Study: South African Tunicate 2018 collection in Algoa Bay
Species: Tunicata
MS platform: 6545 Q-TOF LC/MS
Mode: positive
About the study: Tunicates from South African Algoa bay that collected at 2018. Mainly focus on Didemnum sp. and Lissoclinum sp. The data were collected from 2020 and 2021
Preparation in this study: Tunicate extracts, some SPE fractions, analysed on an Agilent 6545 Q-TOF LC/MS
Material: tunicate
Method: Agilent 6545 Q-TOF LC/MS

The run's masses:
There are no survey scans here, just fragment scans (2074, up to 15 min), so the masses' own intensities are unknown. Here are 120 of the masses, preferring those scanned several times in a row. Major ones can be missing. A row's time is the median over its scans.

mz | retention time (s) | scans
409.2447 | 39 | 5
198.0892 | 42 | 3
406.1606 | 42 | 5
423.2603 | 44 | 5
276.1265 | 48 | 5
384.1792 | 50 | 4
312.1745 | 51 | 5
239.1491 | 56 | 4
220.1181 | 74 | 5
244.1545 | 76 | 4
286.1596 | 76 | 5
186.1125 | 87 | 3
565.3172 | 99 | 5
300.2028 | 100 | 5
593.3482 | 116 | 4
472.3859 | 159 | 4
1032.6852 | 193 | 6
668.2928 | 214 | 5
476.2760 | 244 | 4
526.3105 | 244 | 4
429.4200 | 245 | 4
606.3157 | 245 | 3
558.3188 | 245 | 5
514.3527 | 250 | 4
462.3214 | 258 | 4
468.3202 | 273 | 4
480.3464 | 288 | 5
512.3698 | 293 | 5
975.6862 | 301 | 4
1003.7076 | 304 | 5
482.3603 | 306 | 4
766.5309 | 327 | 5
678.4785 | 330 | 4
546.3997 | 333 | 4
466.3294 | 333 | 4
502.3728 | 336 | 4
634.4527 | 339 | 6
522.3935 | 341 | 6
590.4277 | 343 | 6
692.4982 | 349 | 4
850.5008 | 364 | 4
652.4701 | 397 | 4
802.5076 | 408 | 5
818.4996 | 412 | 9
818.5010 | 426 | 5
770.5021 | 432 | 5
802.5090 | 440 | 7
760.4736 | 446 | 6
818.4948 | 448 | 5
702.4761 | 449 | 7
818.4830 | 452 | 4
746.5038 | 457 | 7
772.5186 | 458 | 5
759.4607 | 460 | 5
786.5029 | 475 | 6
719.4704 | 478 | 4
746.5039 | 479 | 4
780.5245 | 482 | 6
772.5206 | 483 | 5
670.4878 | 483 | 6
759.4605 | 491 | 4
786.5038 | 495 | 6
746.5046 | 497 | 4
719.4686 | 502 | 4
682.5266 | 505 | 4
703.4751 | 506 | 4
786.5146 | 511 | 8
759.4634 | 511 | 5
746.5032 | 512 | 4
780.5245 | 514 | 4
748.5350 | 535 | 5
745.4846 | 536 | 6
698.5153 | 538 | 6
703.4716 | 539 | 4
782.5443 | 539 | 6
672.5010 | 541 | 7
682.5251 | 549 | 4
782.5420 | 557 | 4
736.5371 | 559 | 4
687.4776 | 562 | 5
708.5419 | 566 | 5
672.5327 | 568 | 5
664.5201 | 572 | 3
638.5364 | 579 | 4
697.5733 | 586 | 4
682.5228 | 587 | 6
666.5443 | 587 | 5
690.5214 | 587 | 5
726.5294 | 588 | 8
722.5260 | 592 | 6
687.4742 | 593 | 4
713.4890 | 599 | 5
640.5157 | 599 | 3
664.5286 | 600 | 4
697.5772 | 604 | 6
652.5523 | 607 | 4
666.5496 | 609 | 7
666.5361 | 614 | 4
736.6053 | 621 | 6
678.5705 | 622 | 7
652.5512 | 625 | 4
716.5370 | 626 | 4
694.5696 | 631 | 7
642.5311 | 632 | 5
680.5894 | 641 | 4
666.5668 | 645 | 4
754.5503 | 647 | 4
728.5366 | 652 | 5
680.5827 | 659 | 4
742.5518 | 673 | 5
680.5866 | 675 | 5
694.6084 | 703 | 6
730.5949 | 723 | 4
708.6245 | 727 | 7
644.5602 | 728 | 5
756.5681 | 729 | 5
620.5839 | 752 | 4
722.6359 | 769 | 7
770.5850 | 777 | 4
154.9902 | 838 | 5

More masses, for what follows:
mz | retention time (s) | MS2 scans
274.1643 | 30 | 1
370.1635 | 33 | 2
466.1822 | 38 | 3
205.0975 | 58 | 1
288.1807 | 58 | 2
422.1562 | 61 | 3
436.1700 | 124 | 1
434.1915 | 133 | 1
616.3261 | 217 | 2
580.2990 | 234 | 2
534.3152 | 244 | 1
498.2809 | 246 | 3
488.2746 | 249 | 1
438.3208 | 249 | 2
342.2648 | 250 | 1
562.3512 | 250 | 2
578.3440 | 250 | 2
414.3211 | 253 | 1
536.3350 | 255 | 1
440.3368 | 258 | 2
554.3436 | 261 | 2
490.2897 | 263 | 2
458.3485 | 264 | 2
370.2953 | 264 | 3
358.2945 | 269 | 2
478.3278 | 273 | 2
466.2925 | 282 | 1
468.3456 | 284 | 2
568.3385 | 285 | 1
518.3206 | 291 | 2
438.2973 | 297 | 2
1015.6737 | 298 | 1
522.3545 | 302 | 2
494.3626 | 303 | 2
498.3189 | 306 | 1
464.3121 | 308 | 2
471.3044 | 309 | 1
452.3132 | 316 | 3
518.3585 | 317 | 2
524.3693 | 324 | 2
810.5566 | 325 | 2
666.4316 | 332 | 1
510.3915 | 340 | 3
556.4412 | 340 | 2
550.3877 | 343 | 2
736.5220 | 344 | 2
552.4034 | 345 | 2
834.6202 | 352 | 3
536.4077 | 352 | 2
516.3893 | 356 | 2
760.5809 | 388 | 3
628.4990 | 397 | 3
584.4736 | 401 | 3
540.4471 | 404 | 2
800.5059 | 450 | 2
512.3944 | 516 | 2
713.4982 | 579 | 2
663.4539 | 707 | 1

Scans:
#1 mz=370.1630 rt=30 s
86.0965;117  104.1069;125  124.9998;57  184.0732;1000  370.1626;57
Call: A weak lead: LPC 6:1;O, C14H28NO8P, [M+H]+. (p = 0.85).
Assigned peaks: 370.1626 precursor | 124.9998 C2H6O4P+ | 104.1069 C5H14NO+ | 86.0965 C5H12N+

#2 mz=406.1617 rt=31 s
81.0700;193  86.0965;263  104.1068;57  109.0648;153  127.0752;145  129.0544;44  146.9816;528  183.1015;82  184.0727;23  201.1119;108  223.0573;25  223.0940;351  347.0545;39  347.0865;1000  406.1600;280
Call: A weak lead: LPC 7:1;O, C15H30NO8P, [M+Na]+. (p = 0.77).
Assigned peaks: 406.1600 precursor | 347.0865 C12H21NaO8P+ (C3H9N lost) | 223.0940 C10H16NaO4+ (C5H14NO4P lost) | 201.1119 C10H17O4+ | 183.1015 C10H15O3+ | 146.9816 C2H5NaO4P+ | 129.0544 C6H9O3+ | 127.0752 C7H11O2+ | 109.0648 C7H9O+ | 104.1068 C5H14NO+ | 86.0965 C5H12N+ | 81.0700 C6H9+

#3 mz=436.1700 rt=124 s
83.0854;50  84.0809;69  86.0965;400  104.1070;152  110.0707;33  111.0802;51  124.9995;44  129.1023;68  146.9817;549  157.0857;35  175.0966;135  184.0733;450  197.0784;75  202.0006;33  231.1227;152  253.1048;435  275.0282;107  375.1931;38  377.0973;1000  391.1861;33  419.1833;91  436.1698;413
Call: A weak lead: LPC 8:1;O2, C16H32NO9P, [M+Na]+. (p = 0.65).
Assigned peaks: 436.1698 precursor | 377.0973 C13H23NaO9P+ (C3H9N lost) | 275.0282 C8H13NaO7P+ (C8H19NO2 lost) | 253.1048 C11H18NaO5+ (C5H14NO4P lost) | 231.1227 C11H19O5+ | 197.0784 C8H14NaO4+ | 175.0966 C8H15O4+ | 146.9817 C2H5NaO4P+ | 111.0802 C7H11O+ | 104.1070 C5H14NO+ | 86.0965 C5H12N+ | 84.0809 C5H10N+ | 83.0854 C6H11+

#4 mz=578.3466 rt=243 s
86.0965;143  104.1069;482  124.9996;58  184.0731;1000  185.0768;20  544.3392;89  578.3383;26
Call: Likely the lipid PC 20:2;O (C28H52NO9P, [M+H]+). (p = 0.83).
Assigned peaks: 578.3383 precursor | 124.9996 C2H6O4P+ | 104.1069 C5H14NO+ | 86.0965 C5H12N+

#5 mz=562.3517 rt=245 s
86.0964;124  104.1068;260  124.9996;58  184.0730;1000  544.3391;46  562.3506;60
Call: Likely the lipid PC 20:2 (C28H52NO8P, [M+H]+). (p = 0.83).
Assigned peaks: 562.3506 precursor | 544.3391 C28H51NO7P+ (H2O lost) | 124.9996 C2H6O4P+ | 104.1068 C5H14NO+ | 86.0964 C5H12N+

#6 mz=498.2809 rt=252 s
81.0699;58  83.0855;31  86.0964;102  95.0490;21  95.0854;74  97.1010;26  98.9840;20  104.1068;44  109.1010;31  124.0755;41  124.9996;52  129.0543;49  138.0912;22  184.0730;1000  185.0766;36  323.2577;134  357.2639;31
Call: A weak lead: PC 14:0;O, C22H44NO9P, [M+H]+. (p = 0.65).
Assigned peaks: 323.2577 C20H35O3+ | 129.0543 C6H9O3+ | 124.9996 C2H6O4P+ | 124.0755 C7H10NO+ | 104.1068 C5H14NO+ | 95.0854 C7H11+ | 86.0964 C5H12N+ | 81.0699 C6H9+

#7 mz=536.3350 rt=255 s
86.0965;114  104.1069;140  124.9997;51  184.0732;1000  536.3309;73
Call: A weak lead: LPC 18:2;O, C26H50NO8P, [M+H]+. (p = 0.94).
Assigned peaks: 536.3309 precursor | 124.9997 C2H6O4P+ | 104.1069 C5H14NO+ | 86.0965 C5H12N+

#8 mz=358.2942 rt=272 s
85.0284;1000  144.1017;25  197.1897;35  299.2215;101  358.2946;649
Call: acylcarnitine; CAR 13:0; C20H39NO4; [M+H]+.
Assigned peaks: 358.2946 precursor | 299.2215 C17H31O4+ (C3H9N lost) | 85.0284 C4H5O2+

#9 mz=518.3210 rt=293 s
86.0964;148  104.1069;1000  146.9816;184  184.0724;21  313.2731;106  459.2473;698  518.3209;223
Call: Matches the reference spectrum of LPC 16:0: C24H50NO7P, ion [M+Na]+. Class: lysophosphatidylcholine.
Assigned peaks: 518.3209 precursor | 459.2473 C21H41NaO7P+ (C3H9N lost) | 313.2731 C19H37O3+ | 146.9816 C2H5NaO4P+ | 104.1069 C5H14NO+ | 86.0964 C5H12N+

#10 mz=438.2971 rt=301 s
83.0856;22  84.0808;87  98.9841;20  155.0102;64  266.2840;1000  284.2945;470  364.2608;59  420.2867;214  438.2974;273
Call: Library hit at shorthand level: LPE O-16:1 | C21H44NO6P | [M+H]+. (ether lysophosphatidylethanolamine).
Assigned peaks: 438.2974 precursor | 420.2867 C21H43NO5P+ (H2O lost) | 364.2608 C18H39NO4P+ (C3H6O2 lost) | 284.2945 C18H38NO+ (C3H7O5P lost) | 266.2840 C18H36N+ (C3H9O6P lost) | 155.0102 C3H8O5P+ | 98.9841 H4O4P+ | 84.0808 C5H10N+ | 83.0856 C6H11+

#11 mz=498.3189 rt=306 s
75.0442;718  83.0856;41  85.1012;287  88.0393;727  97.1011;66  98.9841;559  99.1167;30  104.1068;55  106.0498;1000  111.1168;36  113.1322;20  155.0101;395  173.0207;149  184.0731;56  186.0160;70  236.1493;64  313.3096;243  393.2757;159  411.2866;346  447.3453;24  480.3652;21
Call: A weak lead: LPS O-17:0, C23H48NO8P, [M+H]+. (p = 0.81).
Assigned peaks: 411.2866 C20H44O6P+ (C3H5NO2 lost) | 393.2757 C20H42O5P+ (C3H7NO3 lost) | 313.3096 C20H41O2+ (C3H8NO6P lost) | 236.1493 C10H22NO5+ | 186.0160 C3H9NO6P+ | 173.0207 C3H10O6P+ | 155.0101 C3H8O5P+ | 106.0498 C3H8NO3+ | 104.1068 C5H14NO+ | 98.9841 H4O4P+ | 97.1011 C7H13+ | 88.0393 C3H6NO2+ | 85.1012 C6H13+ | 83.0856 C6H11+ | 75.0442 C3H7O2+

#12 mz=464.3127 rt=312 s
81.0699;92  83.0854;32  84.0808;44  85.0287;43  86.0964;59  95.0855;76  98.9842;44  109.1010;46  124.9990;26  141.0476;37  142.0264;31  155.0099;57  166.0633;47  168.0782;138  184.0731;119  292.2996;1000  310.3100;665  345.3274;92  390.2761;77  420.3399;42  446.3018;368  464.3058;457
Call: Level 3: C23H46NO6P | [M+H]+ | LPE O-18:2 or isomer. Belongs to ether lysophosphatidylethanolamine.
Assigned peaks: 446.3018 C23H45NO5P+ (H2O lost) | 390.2761 C20H41NO4P+ (C3H6O2 lost) | 310.3100 C20H40NO+ (C3H7O5P lost) | 292.2996 C20H38N+ (C3H9O6P lost) | 155.0099 C3H8O5P+ | 142.0264 C2H9NO4P+ | 109.1010 C8H13+ | 98.9842 H4O4P+ | 95.0855 C7H11+ | 84.0808 C5H10N+ | 83.0854 C6H11+ | 81.0699 C6H9+

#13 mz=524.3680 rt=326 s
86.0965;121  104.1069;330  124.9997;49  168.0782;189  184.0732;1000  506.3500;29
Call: LPC 18:0, C26H54NO7P, [M+H]+; lysophosphatidylcholine by its class-specific fragments. The spectrum gives chain length, not branching or attachment site.
Assigned peaks: 168.0782 C5H15NO3P+ | 124.9997 C2H6O4P+ | 104.1069 C5H14NO+ | 86.0965 C5H12N+

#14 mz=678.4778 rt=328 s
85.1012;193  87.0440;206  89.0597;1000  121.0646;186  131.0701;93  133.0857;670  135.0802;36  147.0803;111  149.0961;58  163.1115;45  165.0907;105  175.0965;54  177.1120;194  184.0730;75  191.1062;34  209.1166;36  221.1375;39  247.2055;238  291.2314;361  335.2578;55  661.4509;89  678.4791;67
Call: Tentatively CCCCCCCCCc1ccc(OCCOCCOCCOCCOCCOCCOCCOCCOCCOCCO)cc1 or a related isomer (C35H64O11, [M+NH4]+). (p = 0.52). Likely class: Phenol ethers.
Assigned peaks: 678.4791 precursor | 661.4509 C35H65O11+ (NH3 lost) | 335.2578 C21H35O3+ | 291.2314 C19H31O2+ | 247.2055 C17H27O+ | 177.1120 C8H17O4+ | 175.0965 C8H15O4+ | 165.0907 C10H13O2+ | 163.1115 C11H15O+ | 149.0961 C10H13O+ | 147.0803 C10H11O+ | 133.0857 C6H13O3+ | 131.0701 C6H11O3+ | 121.0646 C8H9O+ | 89.0597 C4H9O2+ | 87.0440 C4H7O2+ | 85.1012 C6H13+
Chance of each structure for C35H64O11 [M+NH4]+: CCCCCCCCCc1ccc(OCCOCCOCCOCCOCCOCCOCCOCCOCCOCCO)cc1 18% | CCCCCCC(C)(C)c1ccc(OCCOCCOCCOCCOCCOCCOCCOCCOCCOCCO)cc1 14% | CC(C)CC(C)CC(C)c1ccc(OCCOCCOCCOCCOCCOCCOCCOCCOCCOCCO)cc1 6% | something else 62%

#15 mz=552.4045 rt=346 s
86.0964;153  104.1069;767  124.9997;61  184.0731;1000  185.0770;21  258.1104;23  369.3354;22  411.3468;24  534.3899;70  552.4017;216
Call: Fragments are those of a lysophosphatidylcholine. Mass fits LPC 20:0, C28H58NO7P, as [M+H]+. Branching and the place of the chain on the backbone are not determined.
Assigned peaks: 552.4017 precursor | 534.3899 C28H57NO6P+ (H2O lost) | 124.9997 C2H6O4P+ | 104.1069 C5H14NO+ | 86.0964 C5H12N+

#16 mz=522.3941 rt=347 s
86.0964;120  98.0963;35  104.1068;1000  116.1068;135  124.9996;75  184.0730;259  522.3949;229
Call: Lipid LPC O-19:1 (C27H56NO6P, [M+H]+); chains and positions are not fixed. (p = 0.95).
Assigned peaks: 522.3949 precursor | 124.9996 C2H6O4P+ | 116.1068 C6H14NO+ | 104.1068 C5H14NO+ | 86.0964 C5H12N+

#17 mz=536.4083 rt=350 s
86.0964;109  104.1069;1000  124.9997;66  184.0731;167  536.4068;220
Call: A weak lead: LPC O-20:1, C28H58NO6P, [M+H]+. (p = 0.93).
Assigned peaks: 536.4068 precursor | 124.9997 C2H6O4P+ | 104.1069 C5H14NO+ | 86.0964 C5H12N+

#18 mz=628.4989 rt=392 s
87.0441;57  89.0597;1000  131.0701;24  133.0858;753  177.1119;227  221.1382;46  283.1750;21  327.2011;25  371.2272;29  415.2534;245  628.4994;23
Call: Tentatively CCCCCCCCCCCCCCOCCOCCOCCOCCOCCOCCOCCOCCOCCO or a related isomer (C32H66O10, [M+NH4]+). (p = 0.66). Likely class: Organooxygen compounds.
Assigned peaks: 628.4994 precursor | 415.2534 C18H39O10+ | 221.1382 C10H21O5+ | 177.1119 C8H17O4+ | 133.0858 C6H13O3+ | 89.0597 C4H9O2+ | 87.0441 C4H7O2+

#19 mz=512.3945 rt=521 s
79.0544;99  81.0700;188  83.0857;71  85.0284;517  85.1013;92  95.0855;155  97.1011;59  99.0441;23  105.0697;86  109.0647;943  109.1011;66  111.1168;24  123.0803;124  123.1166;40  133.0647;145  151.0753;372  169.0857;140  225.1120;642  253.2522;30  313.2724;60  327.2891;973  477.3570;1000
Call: [M+H]+ of CAR 22:2;O2, C29H53NO6 (rule-based lipid annotation). Only the carbons, unsaturation and extra oxygens of the chain are known.
Assigned peaks: 477.3570 C29H49O5+ (H2O + NH3 lost) | 327.2891 C20H39O3+ (C9H15NO3 lost) | 313.2724 C19H37O3+ (C10H17NO3 lost) | 225.1120 C12H17O4+ | 169.0857 C9H13O3+ | 151.0753 C9H11O2+ | 133.0647 C9H9O+ | 123.1166 C9H15+ | 123.0803 C8H11O+ | 109.1011 C8H13+ | 109.0647 C7H9O+ | 105.0697 C8H9+ | 97.1011 C7H13+ | 95.0855 C7H11+ | 85.1013 C6H13+ | 85.0284 C4H5O2+ | 83.0857 C6H11+ | 81.0700 C6H9+ | 79.0544 C6H7+

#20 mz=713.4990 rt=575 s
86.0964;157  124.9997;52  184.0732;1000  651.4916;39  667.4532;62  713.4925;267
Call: A weak lead: SM 32:1;O2, C37H75N2O6P, [M+K]+. (p = 0.69).
Assigned peaks: 713.4925 precursor | 667.4532 C35H69KN2O5P+ (C2H6O lost) | 86.0964 C5H12N+

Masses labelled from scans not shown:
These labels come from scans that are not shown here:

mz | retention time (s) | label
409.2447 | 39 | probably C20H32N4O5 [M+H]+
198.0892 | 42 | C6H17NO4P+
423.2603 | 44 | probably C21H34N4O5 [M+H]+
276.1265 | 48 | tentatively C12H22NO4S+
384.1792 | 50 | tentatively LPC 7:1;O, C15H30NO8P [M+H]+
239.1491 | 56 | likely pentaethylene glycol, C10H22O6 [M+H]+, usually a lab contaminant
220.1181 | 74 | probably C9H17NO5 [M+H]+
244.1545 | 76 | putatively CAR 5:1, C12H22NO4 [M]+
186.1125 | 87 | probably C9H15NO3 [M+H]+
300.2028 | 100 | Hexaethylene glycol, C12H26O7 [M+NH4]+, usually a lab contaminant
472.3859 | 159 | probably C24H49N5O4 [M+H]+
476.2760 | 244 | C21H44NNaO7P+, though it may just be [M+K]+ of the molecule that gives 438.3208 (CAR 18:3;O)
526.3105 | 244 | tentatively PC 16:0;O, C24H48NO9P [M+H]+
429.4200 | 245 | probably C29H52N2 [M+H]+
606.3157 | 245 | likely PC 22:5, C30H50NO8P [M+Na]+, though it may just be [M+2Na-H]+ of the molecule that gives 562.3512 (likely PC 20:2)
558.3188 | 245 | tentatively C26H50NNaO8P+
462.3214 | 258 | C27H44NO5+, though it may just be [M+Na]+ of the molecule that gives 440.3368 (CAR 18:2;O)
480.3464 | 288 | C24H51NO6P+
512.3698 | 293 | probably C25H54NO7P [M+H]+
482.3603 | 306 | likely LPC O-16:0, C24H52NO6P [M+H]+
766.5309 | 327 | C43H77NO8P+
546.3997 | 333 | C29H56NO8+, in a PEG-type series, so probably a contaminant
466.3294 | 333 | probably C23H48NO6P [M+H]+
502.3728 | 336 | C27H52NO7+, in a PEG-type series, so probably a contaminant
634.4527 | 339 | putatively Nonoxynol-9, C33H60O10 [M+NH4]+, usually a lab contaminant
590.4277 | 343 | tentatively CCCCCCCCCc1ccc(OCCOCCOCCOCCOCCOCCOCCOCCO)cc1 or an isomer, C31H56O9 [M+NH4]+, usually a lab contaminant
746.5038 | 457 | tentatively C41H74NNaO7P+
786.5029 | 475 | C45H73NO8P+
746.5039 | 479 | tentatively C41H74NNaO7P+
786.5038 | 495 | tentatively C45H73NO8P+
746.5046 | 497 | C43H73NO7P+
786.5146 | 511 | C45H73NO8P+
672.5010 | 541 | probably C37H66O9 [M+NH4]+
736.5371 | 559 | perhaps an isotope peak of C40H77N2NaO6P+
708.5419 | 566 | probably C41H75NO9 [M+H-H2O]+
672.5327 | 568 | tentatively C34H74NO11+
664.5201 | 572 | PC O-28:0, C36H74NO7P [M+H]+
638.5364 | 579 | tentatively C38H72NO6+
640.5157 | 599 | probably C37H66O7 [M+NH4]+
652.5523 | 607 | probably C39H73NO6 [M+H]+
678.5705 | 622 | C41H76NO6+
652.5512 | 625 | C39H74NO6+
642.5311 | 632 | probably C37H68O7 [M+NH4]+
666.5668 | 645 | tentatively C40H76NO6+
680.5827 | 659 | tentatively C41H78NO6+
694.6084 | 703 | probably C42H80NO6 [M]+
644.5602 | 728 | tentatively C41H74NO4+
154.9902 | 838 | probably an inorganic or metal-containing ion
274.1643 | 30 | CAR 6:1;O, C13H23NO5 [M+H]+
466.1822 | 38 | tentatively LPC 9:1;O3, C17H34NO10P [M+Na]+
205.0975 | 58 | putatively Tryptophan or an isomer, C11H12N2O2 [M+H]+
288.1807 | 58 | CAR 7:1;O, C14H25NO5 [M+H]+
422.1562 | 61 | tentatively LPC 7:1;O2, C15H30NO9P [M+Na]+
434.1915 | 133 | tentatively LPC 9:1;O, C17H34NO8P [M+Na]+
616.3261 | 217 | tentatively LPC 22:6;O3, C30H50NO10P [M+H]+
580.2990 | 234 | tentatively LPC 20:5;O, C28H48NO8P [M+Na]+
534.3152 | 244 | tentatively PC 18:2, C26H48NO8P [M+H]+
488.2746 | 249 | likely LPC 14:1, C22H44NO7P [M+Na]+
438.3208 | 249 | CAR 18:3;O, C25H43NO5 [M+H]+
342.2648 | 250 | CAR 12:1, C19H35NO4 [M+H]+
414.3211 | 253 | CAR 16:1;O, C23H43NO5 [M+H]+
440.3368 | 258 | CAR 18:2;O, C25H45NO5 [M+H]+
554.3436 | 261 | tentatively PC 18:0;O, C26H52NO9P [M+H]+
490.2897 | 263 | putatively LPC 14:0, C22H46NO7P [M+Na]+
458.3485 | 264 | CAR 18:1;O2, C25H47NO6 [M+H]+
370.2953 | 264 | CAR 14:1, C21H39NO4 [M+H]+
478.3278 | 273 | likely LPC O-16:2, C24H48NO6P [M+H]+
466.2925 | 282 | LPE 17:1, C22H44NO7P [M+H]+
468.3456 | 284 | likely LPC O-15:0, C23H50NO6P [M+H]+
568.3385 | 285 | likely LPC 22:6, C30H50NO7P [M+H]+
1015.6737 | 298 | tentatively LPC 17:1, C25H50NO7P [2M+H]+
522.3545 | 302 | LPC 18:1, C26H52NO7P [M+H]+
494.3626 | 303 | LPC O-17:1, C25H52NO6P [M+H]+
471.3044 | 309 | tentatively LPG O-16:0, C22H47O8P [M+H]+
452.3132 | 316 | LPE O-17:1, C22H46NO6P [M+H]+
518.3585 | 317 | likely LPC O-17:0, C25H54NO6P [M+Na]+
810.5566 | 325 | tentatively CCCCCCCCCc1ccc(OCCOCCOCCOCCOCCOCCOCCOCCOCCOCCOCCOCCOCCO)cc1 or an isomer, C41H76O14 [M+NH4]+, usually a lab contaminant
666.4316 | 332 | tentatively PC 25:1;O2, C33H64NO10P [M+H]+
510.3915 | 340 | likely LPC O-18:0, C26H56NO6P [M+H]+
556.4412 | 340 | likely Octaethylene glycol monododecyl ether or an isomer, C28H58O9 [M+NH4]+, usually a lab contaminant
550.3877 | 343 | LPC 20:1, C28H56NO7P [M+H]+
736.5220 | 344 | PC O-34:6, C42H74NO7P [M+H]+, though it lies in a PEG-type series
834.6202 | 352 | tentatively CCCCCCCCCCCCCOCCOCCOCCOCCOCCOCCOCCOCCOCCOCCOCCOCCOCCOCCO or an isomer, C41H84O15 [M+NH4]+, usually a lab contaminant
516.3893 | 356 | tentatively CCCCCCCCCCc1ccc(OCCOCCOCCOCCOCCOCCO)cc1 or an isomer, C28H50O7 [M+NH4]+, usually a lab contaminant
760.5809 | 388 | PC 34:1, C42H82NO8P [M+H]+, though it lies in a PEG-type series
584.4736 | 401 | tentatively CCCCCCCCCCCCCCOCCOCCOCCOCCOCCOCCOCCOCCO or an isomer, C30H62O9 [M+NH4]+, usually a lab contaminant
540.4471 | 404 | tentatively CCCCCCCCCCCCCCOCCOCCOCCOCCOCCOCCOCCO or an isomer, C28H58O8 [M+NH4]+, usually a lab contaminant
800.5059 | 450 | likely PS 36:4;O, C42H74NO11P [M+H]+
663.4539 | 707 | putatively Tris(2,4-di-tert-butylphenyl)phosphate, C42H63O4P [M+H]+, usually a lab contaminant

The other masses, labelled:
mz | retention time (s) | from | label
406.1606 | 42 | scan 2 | tentatively LPC 7:1;O, C15H30NO8P [M+Na]+
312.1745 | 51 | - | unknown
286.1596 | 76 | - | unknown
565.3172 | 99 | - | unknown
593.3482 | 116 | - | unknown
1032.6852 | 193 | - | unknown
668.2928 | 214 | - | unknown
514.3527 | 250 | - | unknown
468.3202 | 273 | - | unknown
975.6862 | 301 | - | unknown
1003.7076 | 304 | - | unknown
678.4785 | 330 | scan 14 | tentatively CCCCCCCCCc1ccc(OCCOCCOCCOCCOCCOCCOCCOCCOCCOCCO)cc1 or an isomer, C35H64O11 [M+NH4]+, usually a lab contaminant
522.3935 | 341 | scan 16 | LPC O-19:1, C27H56NO6P [M+H]+
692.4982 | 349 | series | likely a PEG-type polymer or detergent, one of a series 44.026 Da apart in neutral mass
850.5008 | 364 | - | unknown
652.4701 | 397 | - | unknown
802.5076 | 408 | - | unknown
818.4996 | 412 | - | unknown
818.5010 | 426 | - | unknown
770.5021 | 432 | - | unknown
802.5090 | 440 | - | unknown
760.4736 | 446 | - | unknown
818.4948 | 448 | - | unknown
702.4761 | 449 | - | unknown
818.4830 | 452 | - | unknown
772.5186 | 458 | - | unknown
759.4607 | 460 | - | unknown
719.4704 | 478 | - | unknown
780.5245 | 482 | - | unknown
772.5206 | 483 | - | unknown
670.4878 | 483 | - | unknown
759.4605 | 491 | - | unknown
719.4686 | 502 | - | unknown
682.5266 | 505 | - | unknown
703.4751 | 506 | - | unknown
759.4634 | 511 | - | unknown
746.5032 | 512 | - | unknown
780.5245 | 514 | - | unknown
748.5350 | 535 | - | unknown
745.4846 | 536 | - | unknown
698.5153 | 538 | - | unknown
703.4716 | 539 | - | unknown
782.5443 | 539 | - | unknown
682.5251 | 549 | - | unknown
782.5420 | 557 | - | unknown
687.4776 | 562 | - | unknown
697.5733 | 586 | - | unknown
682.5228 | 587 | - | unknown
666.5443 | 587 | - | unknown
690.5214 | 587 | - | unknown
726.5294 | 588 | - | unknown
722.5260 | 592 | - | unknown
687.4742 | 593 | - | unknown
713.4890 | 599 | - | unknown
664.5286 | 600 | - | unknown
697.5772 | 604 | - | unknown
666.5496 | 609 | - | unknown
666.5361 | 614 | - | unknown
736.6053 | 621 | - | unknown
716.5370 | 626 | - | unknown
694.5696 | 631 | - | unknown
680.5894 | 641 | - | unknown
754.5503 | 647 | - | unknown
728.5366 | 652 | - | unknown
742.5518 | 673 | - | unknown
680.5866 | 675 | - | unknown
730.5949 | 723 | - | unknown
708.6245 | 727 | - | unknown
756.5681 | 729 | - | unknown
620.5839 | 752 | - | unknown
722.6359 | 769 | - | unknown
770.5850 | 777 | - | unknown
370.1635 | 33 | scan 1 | tentatively LPC 6:1;O, C14H28NO8P [M+H]+
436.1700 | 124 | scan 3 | tentatively LPC 8:1;O2, C16H32NO9P [M+Na]+
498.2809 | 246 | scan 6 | tentatively PC 14:0;O, C22H44NO9P [M+H]+
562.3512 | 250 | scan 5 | likely PC 20:2, C28H52NO8P [M+H]+
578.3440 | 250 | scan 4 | likely PC 20:2;O, C28H52NO9P [M+H]+
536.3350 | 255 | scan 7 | tentatively LPC 18:2;O, C26H50NO8P [M+H]+
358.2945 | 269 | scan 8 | CAR 13:0, C20H39NO4 [M+H]+
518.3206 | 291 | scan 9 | putatively LPC 16:0, C24H50NO7P [M+Na]+
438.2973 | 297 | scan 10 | putatively LPE O-16:1, C21H44NO6P [M+H]+
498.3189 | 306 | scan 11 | tentatively LPS O-17:0, C23H48NO8P [M+H]+
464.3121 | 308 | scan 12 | tentatively LPE O-18:2 or an isomer, C23H46NO6P [M+H]+
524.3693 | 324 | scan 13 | LPC 18:0, C26H54NO7P [M+H]+
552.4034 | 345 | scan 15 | LPC 20:0, C28H58NO7P [M+H]+
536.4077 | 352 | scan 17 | tentatively LPC O-20:1, C28H58NO6P [M+H]+
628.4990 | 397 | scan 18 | tentatively CCCCCCCCCCCCCCOCCOCCOCCOCCOCCOCCOCCOCCOCCO or an isomer, C32H66O10 [M+NH4]+, usually a lab contaminant
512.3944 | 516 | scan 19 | CAR 22:2;O2, C29H53NO6 [M+H]+
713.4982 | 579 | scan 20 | tentatively SM 32:1;O2, C37H75N2O6P [M+K]+

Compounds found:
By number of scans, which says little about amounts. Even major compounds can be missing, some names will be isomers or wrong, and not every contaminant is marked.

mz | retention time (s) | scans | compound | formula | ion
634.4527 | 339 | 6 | putatively Nonoxynol-9, usually a lab contaminant | C33H60O10 | [M+NH4]+
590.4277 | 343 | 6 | tentatively CCCCCCCCCc1ccc(OCCOCCOCCOCCOCCOCCOCCOCCO)cc1 or an isomer, usually a lab contaminant | C31H56O9 | [M+NH4]+
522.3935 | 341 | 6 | LPC O-19:1 | C27H56NO6P | [M+H]+
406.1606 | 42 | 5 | tentatively LPC 7:1;O | C15H30NO8P | [M+Na]+
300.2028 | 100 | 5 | Hexaethylene glycol, usually a lab contaminant | C12H26O7 | [M+NH4]+
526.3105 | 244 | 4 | tentatively PC 16:0;O | C24H48NO9P | [M+H]+
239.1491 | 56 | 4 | likely pentaethylene glycol, usually a lab contaminant | C10H22O6 | [M+H]+
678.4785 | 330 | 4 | tentatively CCCCCCCCCc1ccc(OCCOCCOCCOCCOCCOCCOCCOCCOCCOCCO)cc1 or an isomer, usually a lab contaminant | C35H64O11 | [M+NH4]+
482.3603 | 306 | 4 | likely LPC O-16:0 | C24H52NO6P | [M+H]+
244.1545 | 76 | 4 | putatively CAR 5:1 | C12H22NO4 | [M]+
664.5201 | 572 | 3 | PC O-28:0 | C36H74NO7P | [M+H]+
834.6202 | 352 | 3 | tentatively CCCCCCCCCCCCCOCCOCCOCCOCCOCCOCCOCCOCCOCCOCCOCCOCCOCCOCCO or an isomer, usually a lab contaminant | C41H84O15 | [M+NH4]+
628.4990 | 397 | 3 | tentatively CCCCCCCCCCCCCCOCCOCCOCCOCCOCCOCCOCCOCCOCCO or an isomer, usually a lab contaminant | C32H66O10 | [M+NH4]+
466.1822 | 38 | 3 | tentatively LPC 9:1;O3 | C17H34NO10P | [M+Na]+
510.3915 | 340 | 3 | likely LPC O-18:0 | C26H56NO6P | [M+H]+
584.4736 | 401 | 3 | tentatively CCCCCCCCCCCCCCOCCOCCOCCOCCOCCOCCOCCOCCO or an isomer, usually a lab contaminant | C30H62O9 | [M+NH4]+
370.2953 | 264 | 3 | CAR 14:1 | C21H39NO4 | [M+H]+
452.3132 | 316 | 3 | LPE O-17:1 | C22H46NO6P | [M+H]+
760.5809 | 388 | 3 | PC 34:1 | C42H82NO8P | [M+H]+
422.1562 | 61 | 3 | tentatively LPC 7:1;O2 | C15H30NO9P | [M+Na]+
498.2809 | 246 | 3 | tentatively PC 14:0;O | C22H44NO9P | [M+H]+
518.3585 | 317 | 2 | likely LPC O-17:0 | C25H54NO6P | [M+Na]+
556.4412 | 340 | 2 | likely Octaethylene glycol monododecyl ether or an isomer, usually a lab contaminant | C28H58O9 | [M+NH4]+
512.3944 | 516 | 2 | CAR 22:2;O2 | C29H53NO6 | [M+H]+
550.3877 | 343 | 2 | LPC 20:1 | C28H56NO7P | [M+H]+
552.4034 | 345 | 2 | LPC 20:0 | C28H58NO7P | [M+H]+
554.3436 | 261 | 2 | tentatively PC 18:0;O | C26H52NO9P | [M+H]+
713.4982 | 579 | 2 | tentatively SM 32:1;O2 | C37H75N2O6P | [M+K]+
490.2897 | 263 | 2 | putatively LPC 14:0 | C22H46NO7P | [M+Na]+
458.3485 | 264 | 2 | CAR 18:1;O2 | C25H47NO6 | [M+H]+
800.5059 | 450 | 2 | likely PS 36:4;O | C42H74NO11P | [M+H]+
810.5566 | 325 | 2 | tentatively CCCCCCCCCc1ccc(OCCOCCOCCOCCOCCOCCOCCOCCOCCOCCOCCOCCOCCO)cc1 or an isomer, usually a lab contaminant | C41H76O14 | [M+NH4]+
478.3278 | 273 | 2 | likely LPC O-16:2 | C24H48NO6P | [M+H]+
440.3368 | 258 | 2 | CAR 18:2;O | C25H45NO5 | [M+H]+
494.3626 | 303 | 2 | LPC O-17:1 | C25H52NO6P | [M+H]+
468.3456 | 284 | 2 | likely LPC O-15:0 | C23H50NO6P | [M+H]+
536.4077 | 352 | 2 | tentatively LPC O-20:1 | C28H58NO6P | [M+H]+
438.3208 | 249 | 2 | CAR 18:3;O | C25H43NO5 | [M+H]+
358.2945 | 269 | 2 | CAR 13:0 | C20H39NO4 | [M+H]+
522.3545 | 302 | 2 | LPC 18:1 | C26H52NO7P | [M+H]+
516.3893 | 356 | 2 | tentatively CCCCCCCCCCc1ccc(OCCOCCOCCOCCOCCOCCO)cc1 or an isomer, usually a lab contaminant | C28H50O7 | [M+NH4]+
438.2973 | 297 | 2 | putatively LPE O-16:1 | C21H44NO6P | [M+H]+
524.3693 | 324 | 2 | LPC 18:0 | C26H54NO7P | [M+H]+
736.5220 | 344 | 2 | PC O-34:6 | C42H74NO7P | [M+H]+
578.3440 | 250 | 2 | likely PC 20:2;O | C28H52NO9P | [M+H]+
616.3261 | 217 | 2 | tentatively LPC 22:6;O3 | C30H50NO10P | [M+H]+
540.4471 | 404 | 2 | tentatively CCCCCCCCCCCCCCOCCOCCOCCOCCOCCOCCOCCO or an isomer, usually a lab contaminant | C28H58O8 | [M+NH4]+
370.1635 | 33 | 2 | tentatively LPC 6:1;O | C14H28NO8P | [M+H]+
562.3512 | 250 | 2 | likely PC 20:2 | C28H52NO8P | [M+H]+
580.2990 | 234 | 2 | tentatively LPC 20:5;O | C28H48NO8P | [M+Na]+
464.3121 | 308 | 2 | tentatively LPE O-18:2 or an isomer | C23H46NO6P | [M+H]+
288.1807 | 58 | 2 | CAR 7:1;O | C14H25NO5 | [M+H]+
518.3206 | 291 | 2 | putatively LPC 16:0 | C24H50NO7P | [M+Na]+
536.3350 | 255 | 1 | tentatively LPC 18:2;O | C26H50NO8P | [M+H]+
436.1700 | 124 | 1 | tentatively LPC 8:1;O2 | C16H32NO9P | [M+Na]+
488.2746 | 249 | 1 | likely LPC 14:1 | C22H44NO7P | [M+Na]+
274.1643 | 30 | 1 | CAR 6:1;O | C13H23NO5 | [M+H]+
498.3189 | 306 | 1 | tentatively LPS O-17:0 | C23H48NO8P | [M+H]+
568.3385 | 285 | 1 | likely LPC 22:6 | C30H50NO7P | [M+H]+
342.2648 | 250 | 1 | CAR 12:1 | C19H35NO4 | [M+H]+
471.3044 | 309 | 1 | tentatively LPG O-16:0 | C22H47O8P | [M+H]+
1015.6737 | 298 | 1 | tentatively LPC 17:1 | C25H50NO7P | [2M+H]+
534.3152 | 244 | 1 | tentatively PC 18:2 | C26H48NO8P | [M+H]+
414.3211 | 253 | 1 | CAR 16:1;O | C23H43NO5 | [M+H]+
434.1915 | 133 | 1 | tentatively LPC 9:1;O | C17H34NO8P | [M+Na]+
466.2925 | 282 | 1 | LPE 17:1 | C22H44NO7P | [M+H]+
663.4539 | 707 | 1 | putatively Tris(2,4-di-tert-butylphenyl)phosphate, usually a lab contaminant | C42H63O4P | [M+H]+
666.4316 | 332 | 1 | tentatively PC 25:1;O2 | C33H64NO10P | [M+H]+
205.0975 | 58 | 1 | putatively Tryptophan or an isomer | C11H12N2O2 | [M+H]+